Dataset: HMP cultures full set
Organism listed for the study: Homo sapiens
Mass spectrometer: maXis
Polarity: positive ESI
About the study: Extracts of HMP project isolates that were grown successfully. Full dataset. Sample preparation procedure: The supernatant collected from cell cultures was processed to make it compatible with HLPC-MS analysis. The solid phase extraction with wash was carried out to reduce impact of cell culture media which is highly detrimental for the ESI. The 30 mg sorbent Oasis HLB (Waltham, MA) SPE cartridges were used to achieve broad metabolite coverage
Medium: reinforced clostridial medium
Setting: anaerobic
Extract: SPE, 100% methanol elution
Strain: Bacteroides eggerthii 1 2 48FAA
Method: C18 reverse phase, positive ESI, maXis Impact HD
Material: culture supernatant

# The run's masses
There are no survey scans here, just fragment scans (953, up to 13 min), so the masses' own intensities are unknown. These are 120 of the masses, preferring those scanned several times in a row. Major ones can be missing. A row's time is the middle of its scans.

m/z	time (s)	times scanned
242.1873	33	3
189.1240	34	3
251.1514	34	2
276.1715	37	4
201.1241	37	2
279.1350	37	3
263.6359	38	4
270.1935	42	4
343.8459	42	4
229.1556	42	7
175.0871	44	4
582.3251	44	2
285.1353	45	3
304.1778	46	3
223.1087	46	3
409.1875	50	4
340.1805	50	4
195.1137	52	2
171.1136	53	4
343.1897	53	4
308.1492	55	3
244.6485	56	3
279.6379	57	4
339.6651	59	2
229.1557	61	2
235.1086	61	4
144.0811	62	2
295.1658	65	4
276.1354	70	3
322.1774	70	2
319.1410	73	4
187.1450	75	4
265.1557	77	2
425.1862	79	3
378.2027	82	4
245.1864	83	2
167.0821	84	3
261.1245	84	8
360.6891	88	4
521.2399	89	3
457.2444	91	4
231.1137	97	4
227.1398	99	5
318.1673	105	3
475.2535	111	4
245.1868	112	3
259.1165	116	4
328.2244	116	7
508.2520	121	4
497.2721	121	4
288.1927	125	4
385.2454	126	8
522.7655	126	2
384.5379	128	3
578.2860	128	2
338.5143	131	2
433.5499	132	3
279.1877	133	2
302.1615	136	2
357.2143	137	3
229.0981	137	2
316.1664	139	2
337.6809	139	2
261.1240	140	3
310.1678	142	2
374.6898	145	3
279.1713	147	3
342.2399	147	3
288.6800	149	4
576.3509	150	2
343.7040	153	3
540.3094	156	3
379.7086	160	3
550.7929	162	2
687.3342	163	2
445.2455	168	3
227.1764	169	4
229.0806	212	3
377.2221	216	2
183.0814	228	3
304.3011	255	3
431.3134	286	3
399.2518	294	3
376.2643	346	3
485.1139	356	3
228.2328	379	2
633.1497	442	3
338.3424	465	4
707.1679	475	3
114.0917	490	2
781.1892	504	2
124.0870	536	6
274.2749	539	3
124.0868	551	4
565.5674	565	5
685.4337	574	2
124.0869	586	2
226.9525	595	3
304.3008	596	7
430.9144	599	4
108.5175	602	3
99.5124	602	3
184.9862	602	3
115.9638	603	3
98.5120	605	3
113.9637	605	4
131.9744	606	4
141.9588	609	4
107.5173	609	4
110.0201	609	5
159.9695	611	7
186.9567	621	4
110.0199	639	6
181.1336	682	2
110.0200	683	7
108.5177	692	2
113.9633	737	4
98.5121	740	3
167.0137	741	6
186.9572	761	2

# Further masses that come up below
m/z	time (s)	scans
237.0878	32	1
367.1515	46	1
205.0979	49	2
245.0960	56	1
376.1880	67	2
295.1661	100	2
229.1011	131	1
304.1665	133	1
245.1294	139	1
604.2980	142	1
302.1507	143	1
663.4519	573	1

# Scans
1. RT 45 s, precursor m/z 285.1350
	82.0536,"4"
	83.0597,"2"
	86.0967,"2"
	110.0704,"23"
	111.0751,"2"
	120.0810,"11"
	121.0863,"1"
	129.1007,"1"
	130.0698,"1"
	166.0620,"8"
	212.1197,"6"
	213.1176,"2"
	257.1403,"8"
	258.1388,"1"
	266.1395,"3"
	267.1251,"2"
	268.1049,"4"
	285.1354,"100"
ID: Tentatively CYCLO(-HIS-PHE), O=C1NC(Cc2cnc[nH]2)C(=O)NC1Cc1ccccc1 or a related isomer (C15H16N4O2, [M+H]+). Estimated probability 0.68. Likely class: Carboxylic acids and derivatives.
Peak formulas, by exact mass:
  285.1354 C15H17N4O2+ (precursor)
  267.1251 C15H15N4O+ (H2O lost)
  257.1403 C14H17N4O+ (CO lost)
  166.0620 C7H8N3O2+ (C8H9N lost)
  120.0810 C8H10N+ (C7H7N3O2 lost)
  110.0704 C5H8N3+ (C10H9NO2 lost)
  86.0967 C5H12N+ (C10H5N3O2 lost)
  83.0597 C4H7N2+

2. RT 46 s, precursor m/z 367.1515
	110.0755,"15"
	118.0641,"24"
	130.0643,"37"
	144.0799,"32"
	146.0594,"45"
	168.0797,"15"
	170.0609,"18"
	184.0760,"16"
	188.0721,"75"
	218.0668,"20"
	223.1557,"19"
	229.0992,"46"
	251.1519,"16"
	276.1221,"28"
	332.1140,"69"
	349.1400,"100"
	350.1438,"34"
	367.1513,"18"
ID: [M+H]+ of C17H22N2O7; probably 1-beta-D-Glucopyranosyl-L-tryptophan, NC(Cc1cn(C2OC(CO)C(O)C(O)C2O)c2ccccc12)C(=O)O or a near isomer. Estimated probability 0.72.
Peak formulas, by exact mass:
  367.1513 C17H23N2O7+ (precursor)
  349.1400 C17H21N2O6+ (H2O lost)
  332.1140 C17H18NO6+ (H2O + NH3 lost)
  276.1221 C15H18NO4+ (C2H5NO3 lost)
  251.1519 C14H21NO3+•
  223.1557 C13H21NO2+•
  218.0668 C8H12NO6+ (C9H11NO lost)
  188.0721 C11H10NO2+ (C6H13NO5 lost)
  184.0760 C12H10NO+ (C5H13NO6 lost)
  170.0609 C11H8NO+ (C6H15NO6 lost)
  168.0797 C12H10N+ (C5H13NO7 lost)
  146.0594 C9H8NO+
  144.0799 C10H10N+
  130.0643 C9H8N+
  118.0641 C8H8N+
Possible structures for C17H22N2O7 [M+H]+ (probability):
  1-beta-D-Glucopyranosyl-L-tryptophan, NC(Cc1cn(C2OC(CO)C(O)C(O)C2O)c2ccccc12)C(=O)O: 18%
  Tryptophan 2-C-mannoside, NC(Cc1c(C2OC(CO)C(O)C(O)C2O)[nH]c2ccccc12)C(=O)O: 11%
  other: 71%

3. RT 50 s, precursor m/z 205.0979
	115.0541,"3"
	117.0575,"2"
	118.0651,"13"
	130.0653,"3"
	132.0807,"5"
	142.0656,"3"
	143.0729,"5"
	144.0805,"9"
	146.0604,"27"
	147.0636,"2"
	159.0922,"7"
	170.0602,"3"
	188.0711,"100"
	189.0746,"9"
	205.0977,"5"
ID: Level 2: Tryptophan | C11H12N2O2 | [M+H]+ | NC(Cc1c[nH]c2ccccc12)C(=O)O The isomer O=C(O)CNCc1c[nH]c2ccccc12 fits about as well. (Indoles and derivatives).
Peak formulas, by exact mass:
  205.0977 C11H13N2O2+ (precursor)
  188.0711 C11H10NO2+ (NH3 lost)
  170.0602 C11H8NO+ (H2O + NH3 lost)
  159.0922 C10H11N2+ (CH2O2 lost)
  146.0604 C9H8NO+ (C2H5NO lost)
  144.0805 C10H10N+ (CH3NO2 lost)
  142.0656 C10H8N+ (CH5NO2 lost)
  132.0807 C9H10N+ (C2H3NO2 lost)
  130.0653 C9H8N+ (C2H5NO2 lost)
  118.0651 C8H8N+ (C3H5NO2 lost)
  115.0541 C9H7+ (C2H6N2O2 lost)

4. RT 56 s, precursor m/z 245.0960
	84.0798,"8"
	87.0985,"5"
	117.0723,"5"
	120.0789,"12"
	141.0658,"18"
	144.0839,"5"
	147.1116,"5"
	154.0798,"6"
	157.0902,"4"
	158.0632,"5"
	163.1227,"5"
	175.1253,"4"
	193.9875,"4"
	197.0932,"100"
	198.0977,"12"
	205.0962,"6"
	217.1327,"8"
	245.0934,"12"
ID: Tentatively CSCCC1NC(=O)C2CC(O)CN2C1=O or a related isomer (C10H16N2O3S, [M+H]+). Estimated probability 0.56. Likely class: Carboxylic acids and derivatives.
Peak formulas, by exact mass:
  245.0934 C10H17N2O3S+ (precursor)
  197.0932 C9H13N2O3+ (CH4S lost)
  163.1227 C10H15N2+ (H2O3S lost)
  158.0632 C7H12NOS+ (C3H5NO2 lost)
  147.1116 C6H15N2O2+ (C4H2OS lost)
  144.0839 C7H14NS+ (C3H3NO3 lost)
  141.0658 C6H9N2O2+ (C4H8OS lost)
  117.0723 C6H13S+ (C4H4N2O3 lost)
  84.0798 C5H10N+ (C5H7NO3S lost)

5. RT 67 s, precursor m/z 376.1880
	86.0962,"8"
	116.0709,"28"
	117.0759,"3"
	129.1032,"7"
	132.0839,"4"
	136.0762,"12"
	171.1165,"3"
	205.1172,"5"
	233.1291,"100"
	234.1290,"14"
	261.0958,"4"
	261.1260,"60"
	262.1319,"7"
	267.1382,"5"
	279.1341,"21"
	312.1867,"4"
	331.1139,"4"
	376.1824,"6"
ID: [M+H]+ of C19H25N3O5; probably Pro-Tyr-Pro, O=C(NC(Cc1ccc(O)cc1)C(=O)N1CCCC1C(=O)O)C1CCCN1 or a near isomer. Estimated probability 0.71.
Peak formulas, by exact mass:
  376.1824 C19H26N3O5+ (precursor)
  279.1341 C14H19N2O4+ (C5H7NO lost)
  267.1382 C18H19O2+ (CH7N3O3 lost)
  261.1260 C17H15N3+•
  234.1290 C17H16N+
  233.1291 C13H17N2O2+ (C6H9NO3 lost)
  205.1172 C8H17N2O4+ (C11H9NO lost)
  136.0762 C8H10NO+
  129.1032 C6H13N2O+
  116.0709 C5H10NO2+
  86.0962 C5H12N+

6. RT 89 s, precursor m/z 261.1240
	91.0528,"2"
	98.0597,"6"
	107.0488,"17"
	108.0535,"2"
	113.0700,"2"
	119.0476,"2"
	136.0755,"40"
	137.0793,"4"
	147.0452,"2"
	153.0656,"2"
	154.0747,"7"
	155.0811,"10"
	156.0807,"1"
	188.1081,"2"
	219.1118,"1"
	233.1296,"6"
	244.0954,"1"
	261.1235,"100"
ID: Tentative: cyclo(tyrosyl-prolyl) (C14H16N2O3, [M+H]+), O=C1C(Cc2ccc(O)cc2)N=C(O)C2CCCN12, or a close isomer. Belongs to Organic acids and derivatives / Carboxylic acids and derivatives.
Peak formulas, by exact mass:
  261.1235 C14H17N2O3+ (precursor)
  233.1296 C13H17N2O2+ (CO lost)
  188.1081 C12H14NO+ (C2H3NO2 lost)
  155.0811 C7H11N2O2+ (C7H6O lost)
  154.0747 C7H10N2O2+•
  153.0656 C7H9N2O2+ (C7H8O lost)
  147.0452 C9H7O2+ (C5H10N2O lost)
  136.0755 C8H10NO+ (C6H7NO2 lost)
  113.0700 C5H9N2O+ (C9H8O2 lost)
  107.0488 C7H7O+ (C7H10N2O2 lost)
  98.0597 C5H8NO+ (C9H9NO2 lost)

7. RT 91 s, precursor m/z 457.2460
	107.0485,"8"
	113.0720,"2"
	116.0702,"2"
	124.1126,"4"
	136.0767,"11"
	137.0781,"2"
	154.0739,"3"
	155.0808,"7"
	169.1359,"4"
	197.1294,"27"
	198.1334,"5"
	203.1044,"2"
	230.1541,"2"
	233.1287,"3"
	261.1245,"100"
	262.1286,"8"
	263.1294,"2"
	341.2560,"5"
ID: Tentatively Mabetailiamide, CC(C)C1NC(=O)C2CCCN2C(=O)C(Cc2ccc(O)cc2)NC(=O)C2CCCN2C1=O or a related isomer (C24H32N4O5, [M+H]+). Estimated probability 0.59. Likely class: Carboxylic acids and derivatives.
Peak formulas, by exact mass:
  261.1245 C14H17N2O3+ (C10H16N2O2 lost)
  197.1294 C10H17N2O2+
  155.0808 C7H11N2O2+
  136.0767 C8H10NO+
  107.0485 C7H7O+

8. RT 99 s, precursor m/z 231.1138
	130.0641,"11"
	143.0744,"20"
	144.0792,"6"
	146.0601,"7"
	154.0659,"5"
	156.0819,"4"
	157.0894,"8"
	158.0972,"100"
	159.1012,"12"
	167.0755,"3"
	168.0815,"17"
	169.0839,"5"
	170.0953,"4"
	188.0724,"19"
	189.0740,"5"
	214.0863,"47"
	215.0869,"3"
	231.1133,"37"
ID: C13H14N2O2, seen as [M+H]+. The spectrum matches Tetrahydroharman-3-carboxylic acid, CC1NC(C(=O)O)Cc2c1[nH]c1ccccc21 (MSI level 2). (Alkaloids and derivatives > Harmala alkaloids).
Peak formulas, by exact mass:
  231.1133 C13H15N2O2+ (precursor)
  214.0863 C13H12NO2+ (NH3 lost)
  170.0953 C12H12N+ (CH3NO2 lost)
  168.0815 C12H10N+ (CH5NO2 lost)
  158.0972 C11H12N+ (C2H3NO2 lost)
  156.0819 C11H10N+ (C2H5NO2 lost)
  154.0659 C11H8N+ (C2H7NO2 lost)
  146.0601 C9H8NO+ (C4H7NO lost)
  130.0641 C9H8N+ indolylmethyl (quinolinium)

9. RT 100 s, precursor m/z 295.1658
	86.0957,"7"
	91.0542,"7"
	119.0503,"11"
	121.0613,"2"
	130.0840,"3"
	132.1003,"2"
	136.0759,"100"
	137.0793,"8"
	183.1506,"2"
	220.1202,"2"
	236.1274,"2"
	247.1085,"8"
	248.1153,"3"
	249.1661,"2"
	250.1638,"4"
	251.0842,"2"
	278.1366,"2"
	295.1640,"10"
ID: Formula C15H22N2O4, ion [M+H]+. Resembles H-Tyr-Leu-OH (CC(C)CC(NC(=O)C(N)Cc1ccc(O)cc1)C(=O)O) but not peak for peak; possibly an isomer. Could also be H-Tyr-Ile-OH (CCC(C)C(NC(=O)C(N)Cc1ccc(O)cc1)C(=O)O). Compound class: Carboxylic acids and derivatives.
Peak formulas, by exact mass:
  295.1640 C15H23N2O4+ (precursor)
  136.0759 C8H10NO+ (C7H13NO3 lost)
  121.0613 C3H9N2O3+ (C12H14O lost)
  119.0503 C8H7O+ (C7H16N2O3 lost)
  91.0542 C7H7+
  86.0957 C5H12N+

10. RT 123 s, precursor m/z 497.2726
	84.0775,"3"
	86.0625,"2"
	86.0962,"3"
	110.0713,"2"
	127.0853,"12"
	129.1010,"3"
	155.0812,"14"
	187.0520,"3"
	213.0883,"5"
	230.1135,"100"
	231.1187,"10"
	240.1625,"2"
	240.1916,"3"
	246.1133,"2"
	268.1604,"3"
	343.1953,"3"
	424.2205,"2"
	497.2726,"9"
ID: Tentatively CCC(C)C(NC(=O)C1CCCN1C(=O)CN)C(=O)N1CCCC1C(=O)NC(CC(N)=O)C(=O)O or a related isomer (C22H36N6O7, [M+H]+). Estimated probability 0.52. Likely class: Polypeptides.
Peak formulas, by exact mass:
  497.2726 C22H37N6O7+ (precursor)
  230.1135 C9H16N3O4+
  155.0812 C7H11N2O2+

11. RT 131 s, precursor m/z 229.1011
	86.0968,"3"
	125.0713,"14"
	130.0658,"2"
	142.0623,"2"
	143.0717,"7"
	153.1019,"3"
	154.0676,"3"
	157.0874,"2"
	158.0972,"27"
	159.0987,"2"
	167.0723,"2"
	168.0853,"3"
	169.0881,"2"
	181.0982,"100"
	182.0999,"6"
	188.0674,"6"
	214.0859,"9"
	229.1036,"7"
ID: Tentatively cyclo(methionylpropyl), CSCCC1NC(=O)C2CCCN2C1=O or a related isomer (C10H16N2O2S, [M+H]+). Estimated probability 0.63. Likely class: Carboxylic acids and derivatives.
Peak formulas, by exact mass:
  181.0982 C9H13N2O2+ (CH4S lost)
  125.0713 C6H9N2O+ (C4H8OS lost)

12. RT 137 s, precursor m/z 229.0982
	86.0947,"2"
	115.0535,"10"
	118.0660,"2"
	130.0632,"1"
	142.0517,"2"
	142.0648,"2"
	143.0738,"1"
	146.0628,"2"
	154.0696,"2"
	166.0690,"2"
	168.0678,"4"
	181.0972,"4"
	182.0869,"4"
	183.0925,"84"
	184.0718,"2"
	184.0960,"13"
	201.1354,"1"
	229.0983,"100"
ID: [M+H]+ of C13H12N2O2, probably CC1=NC(C(=O)O)Cc2c1[nH]c1ccccc21. Estimated probability 0.71.
Peak formulas, by exact mass:
  229.0983 C13H13N2O2+ (precursor)
  183.0925 C12H11N2+ (CH2O2 lost)
  115.0535 C9H7+ (C4H6N2O2 lost)
Possible structures for C13H12N2O2 [M+H]+ (probability):
  CC1=NC(C(=O)O)Cc2c1[nH]c1ccccc21: 71%
  other: 29%

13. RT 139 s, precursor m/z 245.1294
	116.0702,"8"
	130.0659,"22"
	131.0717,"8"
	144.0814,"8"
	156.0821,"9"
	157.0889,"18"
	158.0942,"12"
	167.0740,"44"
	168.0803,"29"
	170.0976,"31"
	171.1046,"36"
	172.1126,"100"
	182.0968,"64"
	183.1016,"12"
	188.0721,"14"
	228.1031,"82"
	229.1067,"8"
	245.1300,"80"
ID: Tentatively CC1(C)NC(C(=O)O)Cc2c1[nH]c1ccccc21 or a related isomer (C14H16N2O2, [M+H]+). Estimated probability 0.50.
Peak formulas, by exact mass:
  245.1300 C14H17N2O2+ (precursor)
  228.1031 C14H14NO2+ (NH3 lost)
  188.0721 C11H10NO2+ (C3H7N lost)
  182.0968 C13H12N+ (CH5NO2 lost)
  172.1126 C12H14N+ (C2H3NO2 lost)
  171.1046 C12H13N+•
  170.0976 C12H12N+ (C2H5NO2 lost)
  168.0803 C12H10N+ (C2H7NO2 lost)
  167.0740 C12H9N+•
  157.0889 C11H11N+•
  144.0814 C10H10N+ (C4H7NO2 lost)
  130.0659 C9H8N+ (C5H9NO2 lost)
  116.0702 C5H10NO2+ (C9H7N lost)
Possible structures for C14H16N2O2 [M+H]+ (probability):
  CC1(C)NC(C(=O)O)Cc2c1[nH]c1ccccc21: 36%
  CCC1NC(C(=O)O)Cc2c1[nH]c1ccccc21: 18%
  other: 46%

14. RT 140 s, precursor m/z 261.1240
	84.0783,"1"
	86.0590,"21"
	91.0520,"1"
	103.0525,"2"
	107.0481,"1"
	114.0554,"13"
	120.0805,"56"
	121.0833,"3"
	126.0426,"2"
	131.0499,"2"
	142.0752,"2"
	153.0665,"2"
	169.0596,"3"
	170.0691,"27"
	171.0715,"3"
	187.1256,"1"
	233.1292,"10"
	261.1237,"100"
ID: C14H16N2O3, [M+H]+: cyclo(Phe-4-Hyp) or an isomer (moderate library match). C1C(O)CN2C(=O)C(Cc3ccccc3)NC(=O)C12. Belongs to Organic acids and derivatives > Carboxylic acids and derivatives.
Peak formulas, by exact mass:
  261.1237 C14H17N2O3+ (precursor)
  233.1292 C13H17N2O2+ (CO lost)
  170.0691 C7H10N2O3+•
  131.0499 C9H7O+ (C5H10N2O2 lost)
  120.0805 C8H10N+ (C6H7NO3 lost)
  114.0554 C5H8NO2+ (C9H9NO lost)

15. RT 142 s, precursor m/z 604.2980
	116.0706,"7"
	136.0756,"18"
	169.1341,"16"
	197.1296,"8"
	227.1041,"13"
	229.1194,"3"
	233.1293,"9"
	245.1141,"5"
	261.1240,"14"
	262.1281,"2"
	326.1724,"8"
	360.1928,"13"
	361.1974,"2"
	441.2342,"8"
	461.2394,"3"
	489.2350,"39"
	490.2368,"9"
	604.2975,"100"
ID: [M+H]+ of C29H41N5O9; probably beta-casochemotide-1, CC(C)C(NC(=O)C1CCCN1C(=O)C(N)Cc1ccc(O)cc1)C(=O)NC(CCC(=O)O)C(=O)N1CCCC1C(=O)O or a near isomer. Estimated probability 0.77. Likely class: Polypeptides.
Peak formulas, by exact mass:
  604.2975 C29H42N5O9+ (precursor)
  489.2350 C24H33N4O7+ (C5H9NO2 lost)
  461.2394 C23H33N4O6+ (C6H9NO3 lost)
  441.2342 C20H33N4O7+ (C9H9NO2 lost)
  360.1928 C19H26N3O4+
  326.1724 C15H24N3O5+
  261.1240 C14H17N2O3+
  245.1141 C10H17N2O5+
  233.1293 C13H17N2O2+
  229.1194 C10H17N2O4+
  227.1041 C10H15N2O4+
  197.1296 C10H17N2O2+
  169.1341 C9H17N2O+
  136.0756 C8H10NO+
  116.0706 C5H10NO2+

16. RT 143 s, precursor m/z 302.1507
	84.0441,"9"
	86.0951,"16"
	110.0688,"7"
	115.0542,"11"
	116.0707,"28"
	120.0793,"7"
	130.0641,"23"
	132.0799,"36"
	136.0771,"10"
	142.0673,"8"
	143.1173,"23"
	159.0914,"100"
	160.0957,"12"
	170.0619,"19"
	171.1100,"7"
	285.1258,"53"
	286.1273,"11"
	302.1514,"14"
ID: [M+H]+ of C16H19N3O3; probably trp-pro, NC(Cc1c[nH]c2ccccc12)C(=O)N1CCCC1C(=O)O or a near isomer. Estimated probability 0.79. Likely class: Carboxylic acids and derivatives.
Peak formulas, by exact mass:
  302.1514 C16H20N3O3+ (precursor)
  159.0914 C10H11N2+ (C6H9NO3 lost)
  143.1173 C7H15N2O+ (C9H5NO2 lost)
  132.0799 C9H10N+ (C7H10N2O3 lost)
  130.0641 C9H8N+ (C7H12N2O3 lost)
  116.0707 C5H10NO2+ (C11H10N2O lost)
  115.0542 C9H7+ (C7H13N3O3 lost)
  84.0441 C4H6NO+

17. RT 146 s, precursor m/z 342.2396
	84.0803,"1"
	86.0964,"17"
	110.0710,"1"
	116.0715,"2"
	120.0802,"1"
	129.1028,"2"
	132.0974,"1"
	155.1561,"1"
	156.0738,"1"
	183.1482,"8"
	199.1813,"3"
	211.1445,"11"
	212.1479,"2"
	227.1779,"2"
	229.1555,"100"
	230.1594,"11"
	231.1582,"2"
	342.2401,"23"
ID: [M+H]+ of C17H31N3O4. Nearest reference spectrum diprotin A, CCC(C)C(N)C(=O)N1CCCC1C(=O)NC(C(=O)O)C(C)CC; the fit is partial, so an isomer is as likely. Class: Carboxylic acids and derivatives.
Peak formulas, by exact mass:
  342.2401 C17H32N3O4+ (precursor)
  229.1555 C11H21N2O3+ (C6H11NO lost)
  211.1445 C11H19N2O2+ (C6H13NO2 lost)
  183.1482 C10H19N2O+ (C7H13NO3 lost)
  86.0964 C5H12N+

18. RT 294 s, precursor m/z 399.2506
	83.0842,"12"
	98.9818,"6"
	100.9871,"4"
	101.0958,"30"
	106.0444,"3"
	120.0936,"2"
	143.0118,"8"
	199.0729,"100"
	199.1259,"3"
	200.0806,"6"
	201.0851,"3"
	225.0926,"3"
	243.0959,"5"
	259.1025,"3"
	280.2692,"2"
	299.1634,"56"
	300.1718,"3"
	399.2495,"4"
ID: [M+H]+ of C18H39O7P. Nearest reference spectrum Tri(butoxyethyl)phosphate, CCCCOCCOP(=O)(OCCOCCCC)OCCOCCCC; the fit is partial, so an isomer is as likely. (Organic phosphoric acids and derivatives).
Peak formulas, by exact mass:
  399.2495 C18H40O7P+ (precursor)
  299.1634 C12H28O6P+ (C6H12O lost)
  199.0729 C6H16O5P+
  101.0958 C6H13O+

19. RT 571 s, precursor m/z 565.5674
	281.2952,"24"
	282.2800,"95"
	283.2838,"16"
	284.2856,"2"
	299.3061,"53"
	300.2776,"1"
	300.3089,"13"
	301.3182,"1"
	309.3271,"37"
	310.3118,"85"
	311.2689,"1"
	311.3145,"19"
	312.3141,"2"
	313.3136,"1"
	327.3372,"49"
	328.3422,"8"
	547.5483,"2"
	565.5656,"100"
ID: [M+H]+ of C36H72N2O2; probably N-[2-(hexadecanoylamino)ethyl]octadecanamide, CCCCCCCCCCCCCCCCCC(=O)NCCNC(=O)CCCCCCCCCCCCCCC or a near isomer. Estimated probability 0.73. Likely class: Fatty Acyls.
Peak formulas, by exact mass:
  565.5656 C36H73N2O2+ (precursor)
  327.3372 C20H43N2O+
  310.3118 C20H40NO+
  309.3271 C20H41N2+
  299.3061 C18H39N2O+
  282.2800 C18H36NO+
  281.2952 C18H37N2+

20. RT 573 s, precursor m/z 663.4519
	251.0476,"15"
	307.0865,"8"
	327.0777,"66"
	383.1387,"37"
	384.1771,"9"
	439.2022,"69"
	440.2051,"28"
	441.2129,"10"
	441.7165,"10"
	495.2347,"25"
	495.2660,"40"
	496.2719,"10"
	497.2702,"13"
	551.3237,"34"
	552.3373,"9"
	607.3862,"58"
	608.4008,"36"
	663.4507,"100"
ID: [M+H]+ of C42H63O4P, probably Tris(2,4-di-tert-butylphenyl)phosphate, CC(C)(C)c1ccc(OP(=O)(Oc2ccc(C(C)(C)C)cc2C(C)(C)C)Oc2ccc(C(C)(C)C)cc2C(C)(C)C)c(C(C)(C)C)c1. Estimated probability 0.80. Likely class: Organic phosphoric acids and derivatives.
Peak formulas, by exact mass:
  663.4507 C42H64O4P+ (precursor)
  608.4008 C38H57O4P+•
  552.3373 C34H49O4P+•
  495.2660 C30H40O4P+ (C12H24 lost)
  439.2022 C26H32O4P+
  383.1387 C22H24O4P+
  327.0777 C18H16O4P+
Possible structures for C42H63O4P [M+H]+ (probability):
  Tris(2,4-di-tert-butylphenyl)phosphate, CC(C)(C)c1ccc(OP(=O)(Oc2ccc(C(C)(C)C)cc2C(C)(C)C)Oc2ccc(C(C)(C)C)cc2C(C)(C)C)c(C(C)(C)C)c1: 80%
  other: 20%

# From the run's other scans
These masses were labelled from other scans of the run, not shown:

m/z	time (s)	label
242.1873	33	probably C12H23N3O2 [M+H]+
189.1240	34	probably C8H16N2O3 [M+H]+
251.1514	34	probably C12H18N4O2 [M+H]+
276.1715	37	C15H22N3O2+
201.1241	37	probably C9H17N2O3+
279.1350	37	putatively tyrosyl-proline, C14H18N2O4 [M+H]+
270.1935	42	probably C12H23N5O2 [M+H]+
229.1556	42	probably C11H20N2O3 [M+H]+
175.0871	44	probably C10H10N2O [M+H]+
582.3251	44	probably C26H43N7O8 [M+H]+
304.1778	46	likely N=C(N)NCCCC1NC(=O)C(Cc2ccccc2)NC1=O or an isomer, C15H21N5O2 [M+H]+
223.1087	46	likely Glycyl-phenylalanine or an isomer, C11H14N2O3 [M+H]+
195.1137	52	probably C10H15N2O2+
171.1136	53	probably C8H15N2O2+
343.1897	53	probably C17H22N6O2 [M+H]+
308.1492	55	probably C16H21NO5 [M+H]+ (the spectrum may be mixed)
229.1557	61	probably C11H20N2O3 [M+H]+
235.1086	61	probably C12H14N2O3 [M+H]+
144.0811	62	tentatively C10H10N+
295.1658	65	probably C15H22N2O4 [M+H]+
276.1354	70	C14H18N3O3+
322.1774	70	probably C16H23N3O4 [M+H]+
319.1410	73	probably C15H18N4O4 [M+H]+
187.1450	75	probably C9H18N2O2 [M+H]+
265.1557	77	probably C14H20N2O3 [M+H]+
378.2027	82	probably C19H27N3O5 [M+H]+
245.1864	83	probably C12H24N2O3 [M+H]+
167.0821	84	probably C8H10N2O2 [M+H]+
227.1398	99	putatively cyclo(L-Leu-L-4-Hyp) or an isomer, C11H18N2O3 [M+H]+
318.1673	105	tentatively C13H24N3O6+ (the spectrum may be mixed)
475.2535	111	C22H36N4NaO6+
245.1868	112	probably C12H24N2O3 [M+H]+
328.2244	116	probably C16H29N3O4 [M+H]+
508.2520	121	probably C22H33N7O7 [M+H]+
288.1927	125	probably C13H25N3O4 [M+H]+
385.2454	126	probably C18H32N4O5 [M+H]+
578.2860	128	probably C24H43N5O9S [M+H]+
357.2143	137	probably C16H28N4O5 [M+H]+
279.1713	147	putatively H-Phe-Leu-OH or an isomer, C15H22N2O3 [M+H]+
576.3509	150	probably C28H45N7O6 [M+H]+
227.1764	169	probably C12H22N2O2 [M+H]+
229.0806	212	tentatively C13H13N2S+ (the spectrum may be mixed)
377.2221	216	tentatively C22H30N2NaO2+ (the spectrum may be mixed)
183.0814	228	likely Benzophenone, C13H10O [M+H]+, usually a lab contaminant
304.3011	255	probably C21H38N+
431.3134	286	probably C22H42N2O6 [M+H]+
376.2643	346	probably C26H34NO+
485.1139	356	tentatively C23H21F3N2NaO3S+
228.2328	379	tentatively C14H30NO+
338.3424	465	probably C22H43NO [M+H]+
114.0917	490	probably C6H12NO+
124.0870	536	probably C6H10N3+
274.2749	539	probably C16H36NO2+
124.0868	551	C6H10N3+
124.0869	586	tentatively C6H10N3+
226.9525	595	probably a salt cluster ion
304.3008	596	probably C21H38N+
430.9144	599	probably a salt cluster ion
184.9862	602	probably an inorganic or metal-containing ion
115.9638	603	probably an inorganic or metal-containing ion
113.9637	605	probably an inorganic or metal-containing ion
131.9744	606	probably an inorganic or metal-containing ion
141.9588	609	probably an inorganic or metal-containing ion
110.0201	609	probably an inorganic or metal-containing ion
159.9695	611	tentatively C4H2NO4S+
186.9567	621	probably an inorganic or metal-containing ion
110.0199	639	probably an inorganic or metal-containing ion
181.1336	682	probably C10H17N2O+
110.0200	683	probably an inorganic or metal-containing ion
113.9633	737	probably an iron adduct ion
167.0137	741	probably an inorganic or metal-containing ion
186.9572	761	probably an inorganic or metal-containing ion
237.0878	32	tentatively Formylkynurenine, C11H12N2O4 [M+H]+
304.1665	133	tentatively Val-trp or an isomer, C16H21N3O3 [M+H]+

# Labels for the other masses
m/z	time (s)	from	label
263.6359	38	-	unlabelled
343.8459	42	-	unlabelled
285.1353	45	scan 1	tentatively CYCLO(-HIS-PHE) or an isomer, C15H16N4O2 [M+H]+
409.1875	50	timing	probably [2M+H]+ of the molecule that gives 205.0979 (putatively Tryptophan or an isomer)
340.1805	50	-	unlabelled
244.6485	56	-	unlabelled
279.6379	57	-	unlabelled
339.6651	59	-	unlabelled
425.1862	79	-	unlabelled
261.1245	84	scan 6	tentatively cyclo(tyrosyl-prolyl) or an isomer, C14H16N2O3 [M+H]+
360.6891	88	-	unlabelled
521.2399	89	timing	probably [2M+H]+ of the molecule that gives 261.1245 (tentatively cyclo(tyrosyl-prolyl) or an isomer)
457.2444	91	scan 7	tentatively Mabetailiamide or an isomer, C24H32N4O5 [M+H]+
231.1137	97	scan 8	putatively Tetrahydroharman-3-carboxylic acid, C13H14N2O2 [M+H]+
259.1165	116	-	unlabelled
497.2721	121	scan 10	tentatively CCC(C)C(NC(=O)C1CCCN1C(=O)CN)C(=O)N1CCCC1C(=O)NC(CC(N)=O)C(=O)O or an isomer, C22H36N6O7 [M+H]+
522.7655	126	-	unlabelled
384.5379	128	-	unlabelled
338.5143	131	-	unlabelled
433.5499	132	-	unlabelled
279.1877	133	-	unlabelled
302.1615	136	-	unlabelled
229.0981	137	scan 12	likely CC1=NC(C(=O)O)Cc2c1[nH]c1ccccc21, C13H12N2O2 [M+H]+
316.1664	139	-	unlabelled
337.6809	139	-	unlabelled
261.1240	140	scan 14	tentatively cyclo(Phe-4-Hyp) or an isomer, C14H16N2O3 [M+H]+
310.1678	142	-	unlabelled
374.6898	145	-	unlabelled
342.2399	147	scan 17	tentatively diprotin A or an isomer, C17H31N3O4 [M+H]+
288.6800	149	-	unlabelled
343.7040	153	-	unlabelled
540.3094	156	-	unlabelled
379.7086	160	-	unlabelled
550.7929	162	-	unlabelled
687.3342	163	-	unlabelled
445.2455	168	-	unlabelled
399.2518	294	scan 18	tentatively Tri(butoxyethyl)phosphate or an isomer, C18H39O7P [M+H]+, usually a lab contaminant
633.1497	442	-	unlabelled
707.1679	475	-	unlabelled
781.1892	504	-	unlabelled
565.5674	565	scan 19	likely N-[2-(hexadecanoylamino)ethyl]octadecanamide or an isomer, C36H72N2O2 [M+H]+, usually a lab contaminant
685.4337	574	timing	probably [M+Na]+ of the molecule that gives 663.4519 (likely Tris(2,4-di-tert-butylphenyl)phosphate), usually a lab contaminant
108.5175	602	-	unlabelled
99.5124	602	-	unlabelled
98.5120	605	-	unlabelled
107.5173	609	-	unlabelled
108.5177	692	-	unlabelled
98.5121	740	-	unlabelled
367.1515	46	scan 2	likely 1-beta-D-Glucopyranosyl-L-tryptophan or an isomer, C17H22N2O7 [M+H]+
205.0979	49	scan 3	putatively Tryptophan or an isomer, C11H12N2O2 [M+H]+
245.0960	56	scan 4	tentatively CSCCC1NC(=O)C2CC(O)CN2C1=O or an isomer, C10H16N2O3S [M+H]+
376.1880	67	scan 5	likely Pro-Tyr-Pro or an isomer, C19H25N3O5 [M+H]+
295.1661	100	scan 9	tentatively H-Tyr-Leu-OH or an isomer, C15H22N2O4 [M+H]+
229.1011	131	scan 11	tentatively cyclo(methionylpropyl) or an isomer, C10H16N2O2S [M+H]+
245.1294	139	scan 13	tentatively CC1(C)NC(C(=O)O)Cc2c1[nH]c1ccccc21 or an isomer, C14H16N2O2 [M+H]+
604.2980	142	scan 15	likely beta-casochemotide-1 or an isomer, C29H41N5O9 [M+H]+
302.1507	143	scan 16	likely trp-pro or an isomer, C16H19N3O3 [M+H]+
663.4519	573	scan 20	likely Tris(2,4-di-tert-butylphenyl)phosphate, C42H63O4P [M+H]+, usually a lab contaminant

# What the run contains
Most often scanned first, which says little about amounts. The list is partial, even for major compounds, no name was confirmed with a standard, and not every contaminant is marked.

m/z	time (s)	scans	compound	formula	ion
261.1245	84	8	tentatively cyclo(tyrosyl-prolyl) or an isomer	C14H16N2O3	[M+H]+
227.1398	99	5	putatively cyclo(L-Leu-L-4-Hyp) or an isomer	C11H18N2O3	[M+H]+
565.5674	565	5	likely N-[2-(hexadecanoylamino)ethyl]octadecanamide or an isomer, usually a lab contaminant	C36H72N2O2	[M+H]+
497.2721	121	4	tentatively CCC(C)C(NC(=O)C1CCCN1C(=O)CN)C(=O)N1CCCC1C(=O)NC(CC(N)=O)C(=O)O or an isomer	C22H36N6O7	[M+H]+
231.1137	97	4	putatively Tetrahydroharman-3-carboxylic acid	C13H14N2O2	[M+H]+
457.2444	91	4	tentatively Mabetailiamide or an isomer	C24H32N4O5	[M+H]+
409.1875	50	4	putatively Tryptophan or an isomer	C11H12N2O2	probably [2M+H]+
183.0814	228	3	likely Benzophenone, usually a lab contaminant	C13H10O	[M+H]+
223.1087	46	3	likely Glycyl-phenylalanine or an isomer	C11H14N2O3	[M+H]+
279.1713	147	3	putatively H-Phe-Leu-OH or an isomer	C15H22N2O3	[M+H]+
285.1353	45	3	tentatively CYCLO(-HIS-PHE) or an isomer	C15H16N4O2	[M+H]+
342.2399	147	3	tentatively diprotin A or an isomer	C17H31N3O4	[M+H]+
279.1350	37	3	putatively tyrosyl-proline	C14H18N2O4	[M+H]+
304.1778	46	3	likely N=C(N)NCCCC1NC(=O)C(Cc2ccccc2)NC1=O or an isomer	C15H21N5O2	[M+H]+
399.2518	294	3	tentatively Tri(butoxyethyl)phosphate or an isomer, usually a lab contaminant	C18H39O7P	[M+H]+
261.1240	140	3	tentatively cyclo(Phe-4-Hyp) or an isomer	C14H16N2O3	[M+H]+
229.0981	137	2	likely CC1=NC(C(=O)O)Cc2c1[nH]c1ccccc21	C13H12N2O2	[M+H]+
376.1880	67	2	likely Pro-Tyr-Pro or an isomer	C19H25N3O5	[M+H]+
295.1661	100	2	tentatively H-Tyr-Leu-OH or an isomer	C15H22N2O4	[M+H]+
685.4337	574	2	likely Tris(2,4-di-tert-butylphenyl)phosphate, usually a lab contaminant	C42H63O4P	probably [M+Na]+
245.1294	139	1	tentatively CC1(C)NC(C(=O)O)Cc2c1[nH]c1ccccc21 or an isomer	C14H16N2O2	[M+H]+
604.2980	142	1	likely beta-casochemotide-1 or an isomer	C29H41N5O9	[M+H]+
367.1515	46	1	likely 1-beta-D-Glucopyranosyl-L-tryptophan or an isomer	C17H22N2O7	[M+H]+
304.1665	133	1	tentatively Val-trp or an isomer	C16H21N3O3	[M+H]+
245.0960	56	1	tentatively CSCCC1NC(=O)C2CC(O)CN2C1=O or an isomer	C10H16N2O3S	[M+H]+
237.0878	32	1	tentatively Formylkynurenine	C11H12N2O4	[M+H]+
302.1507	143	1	likely trp-pro or an isomer	C16H19N3O3	[M+H]+
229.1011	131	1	tentatively cyclo(methionylpropyl) or an isomer	C10H16N2O2S	[M+H]+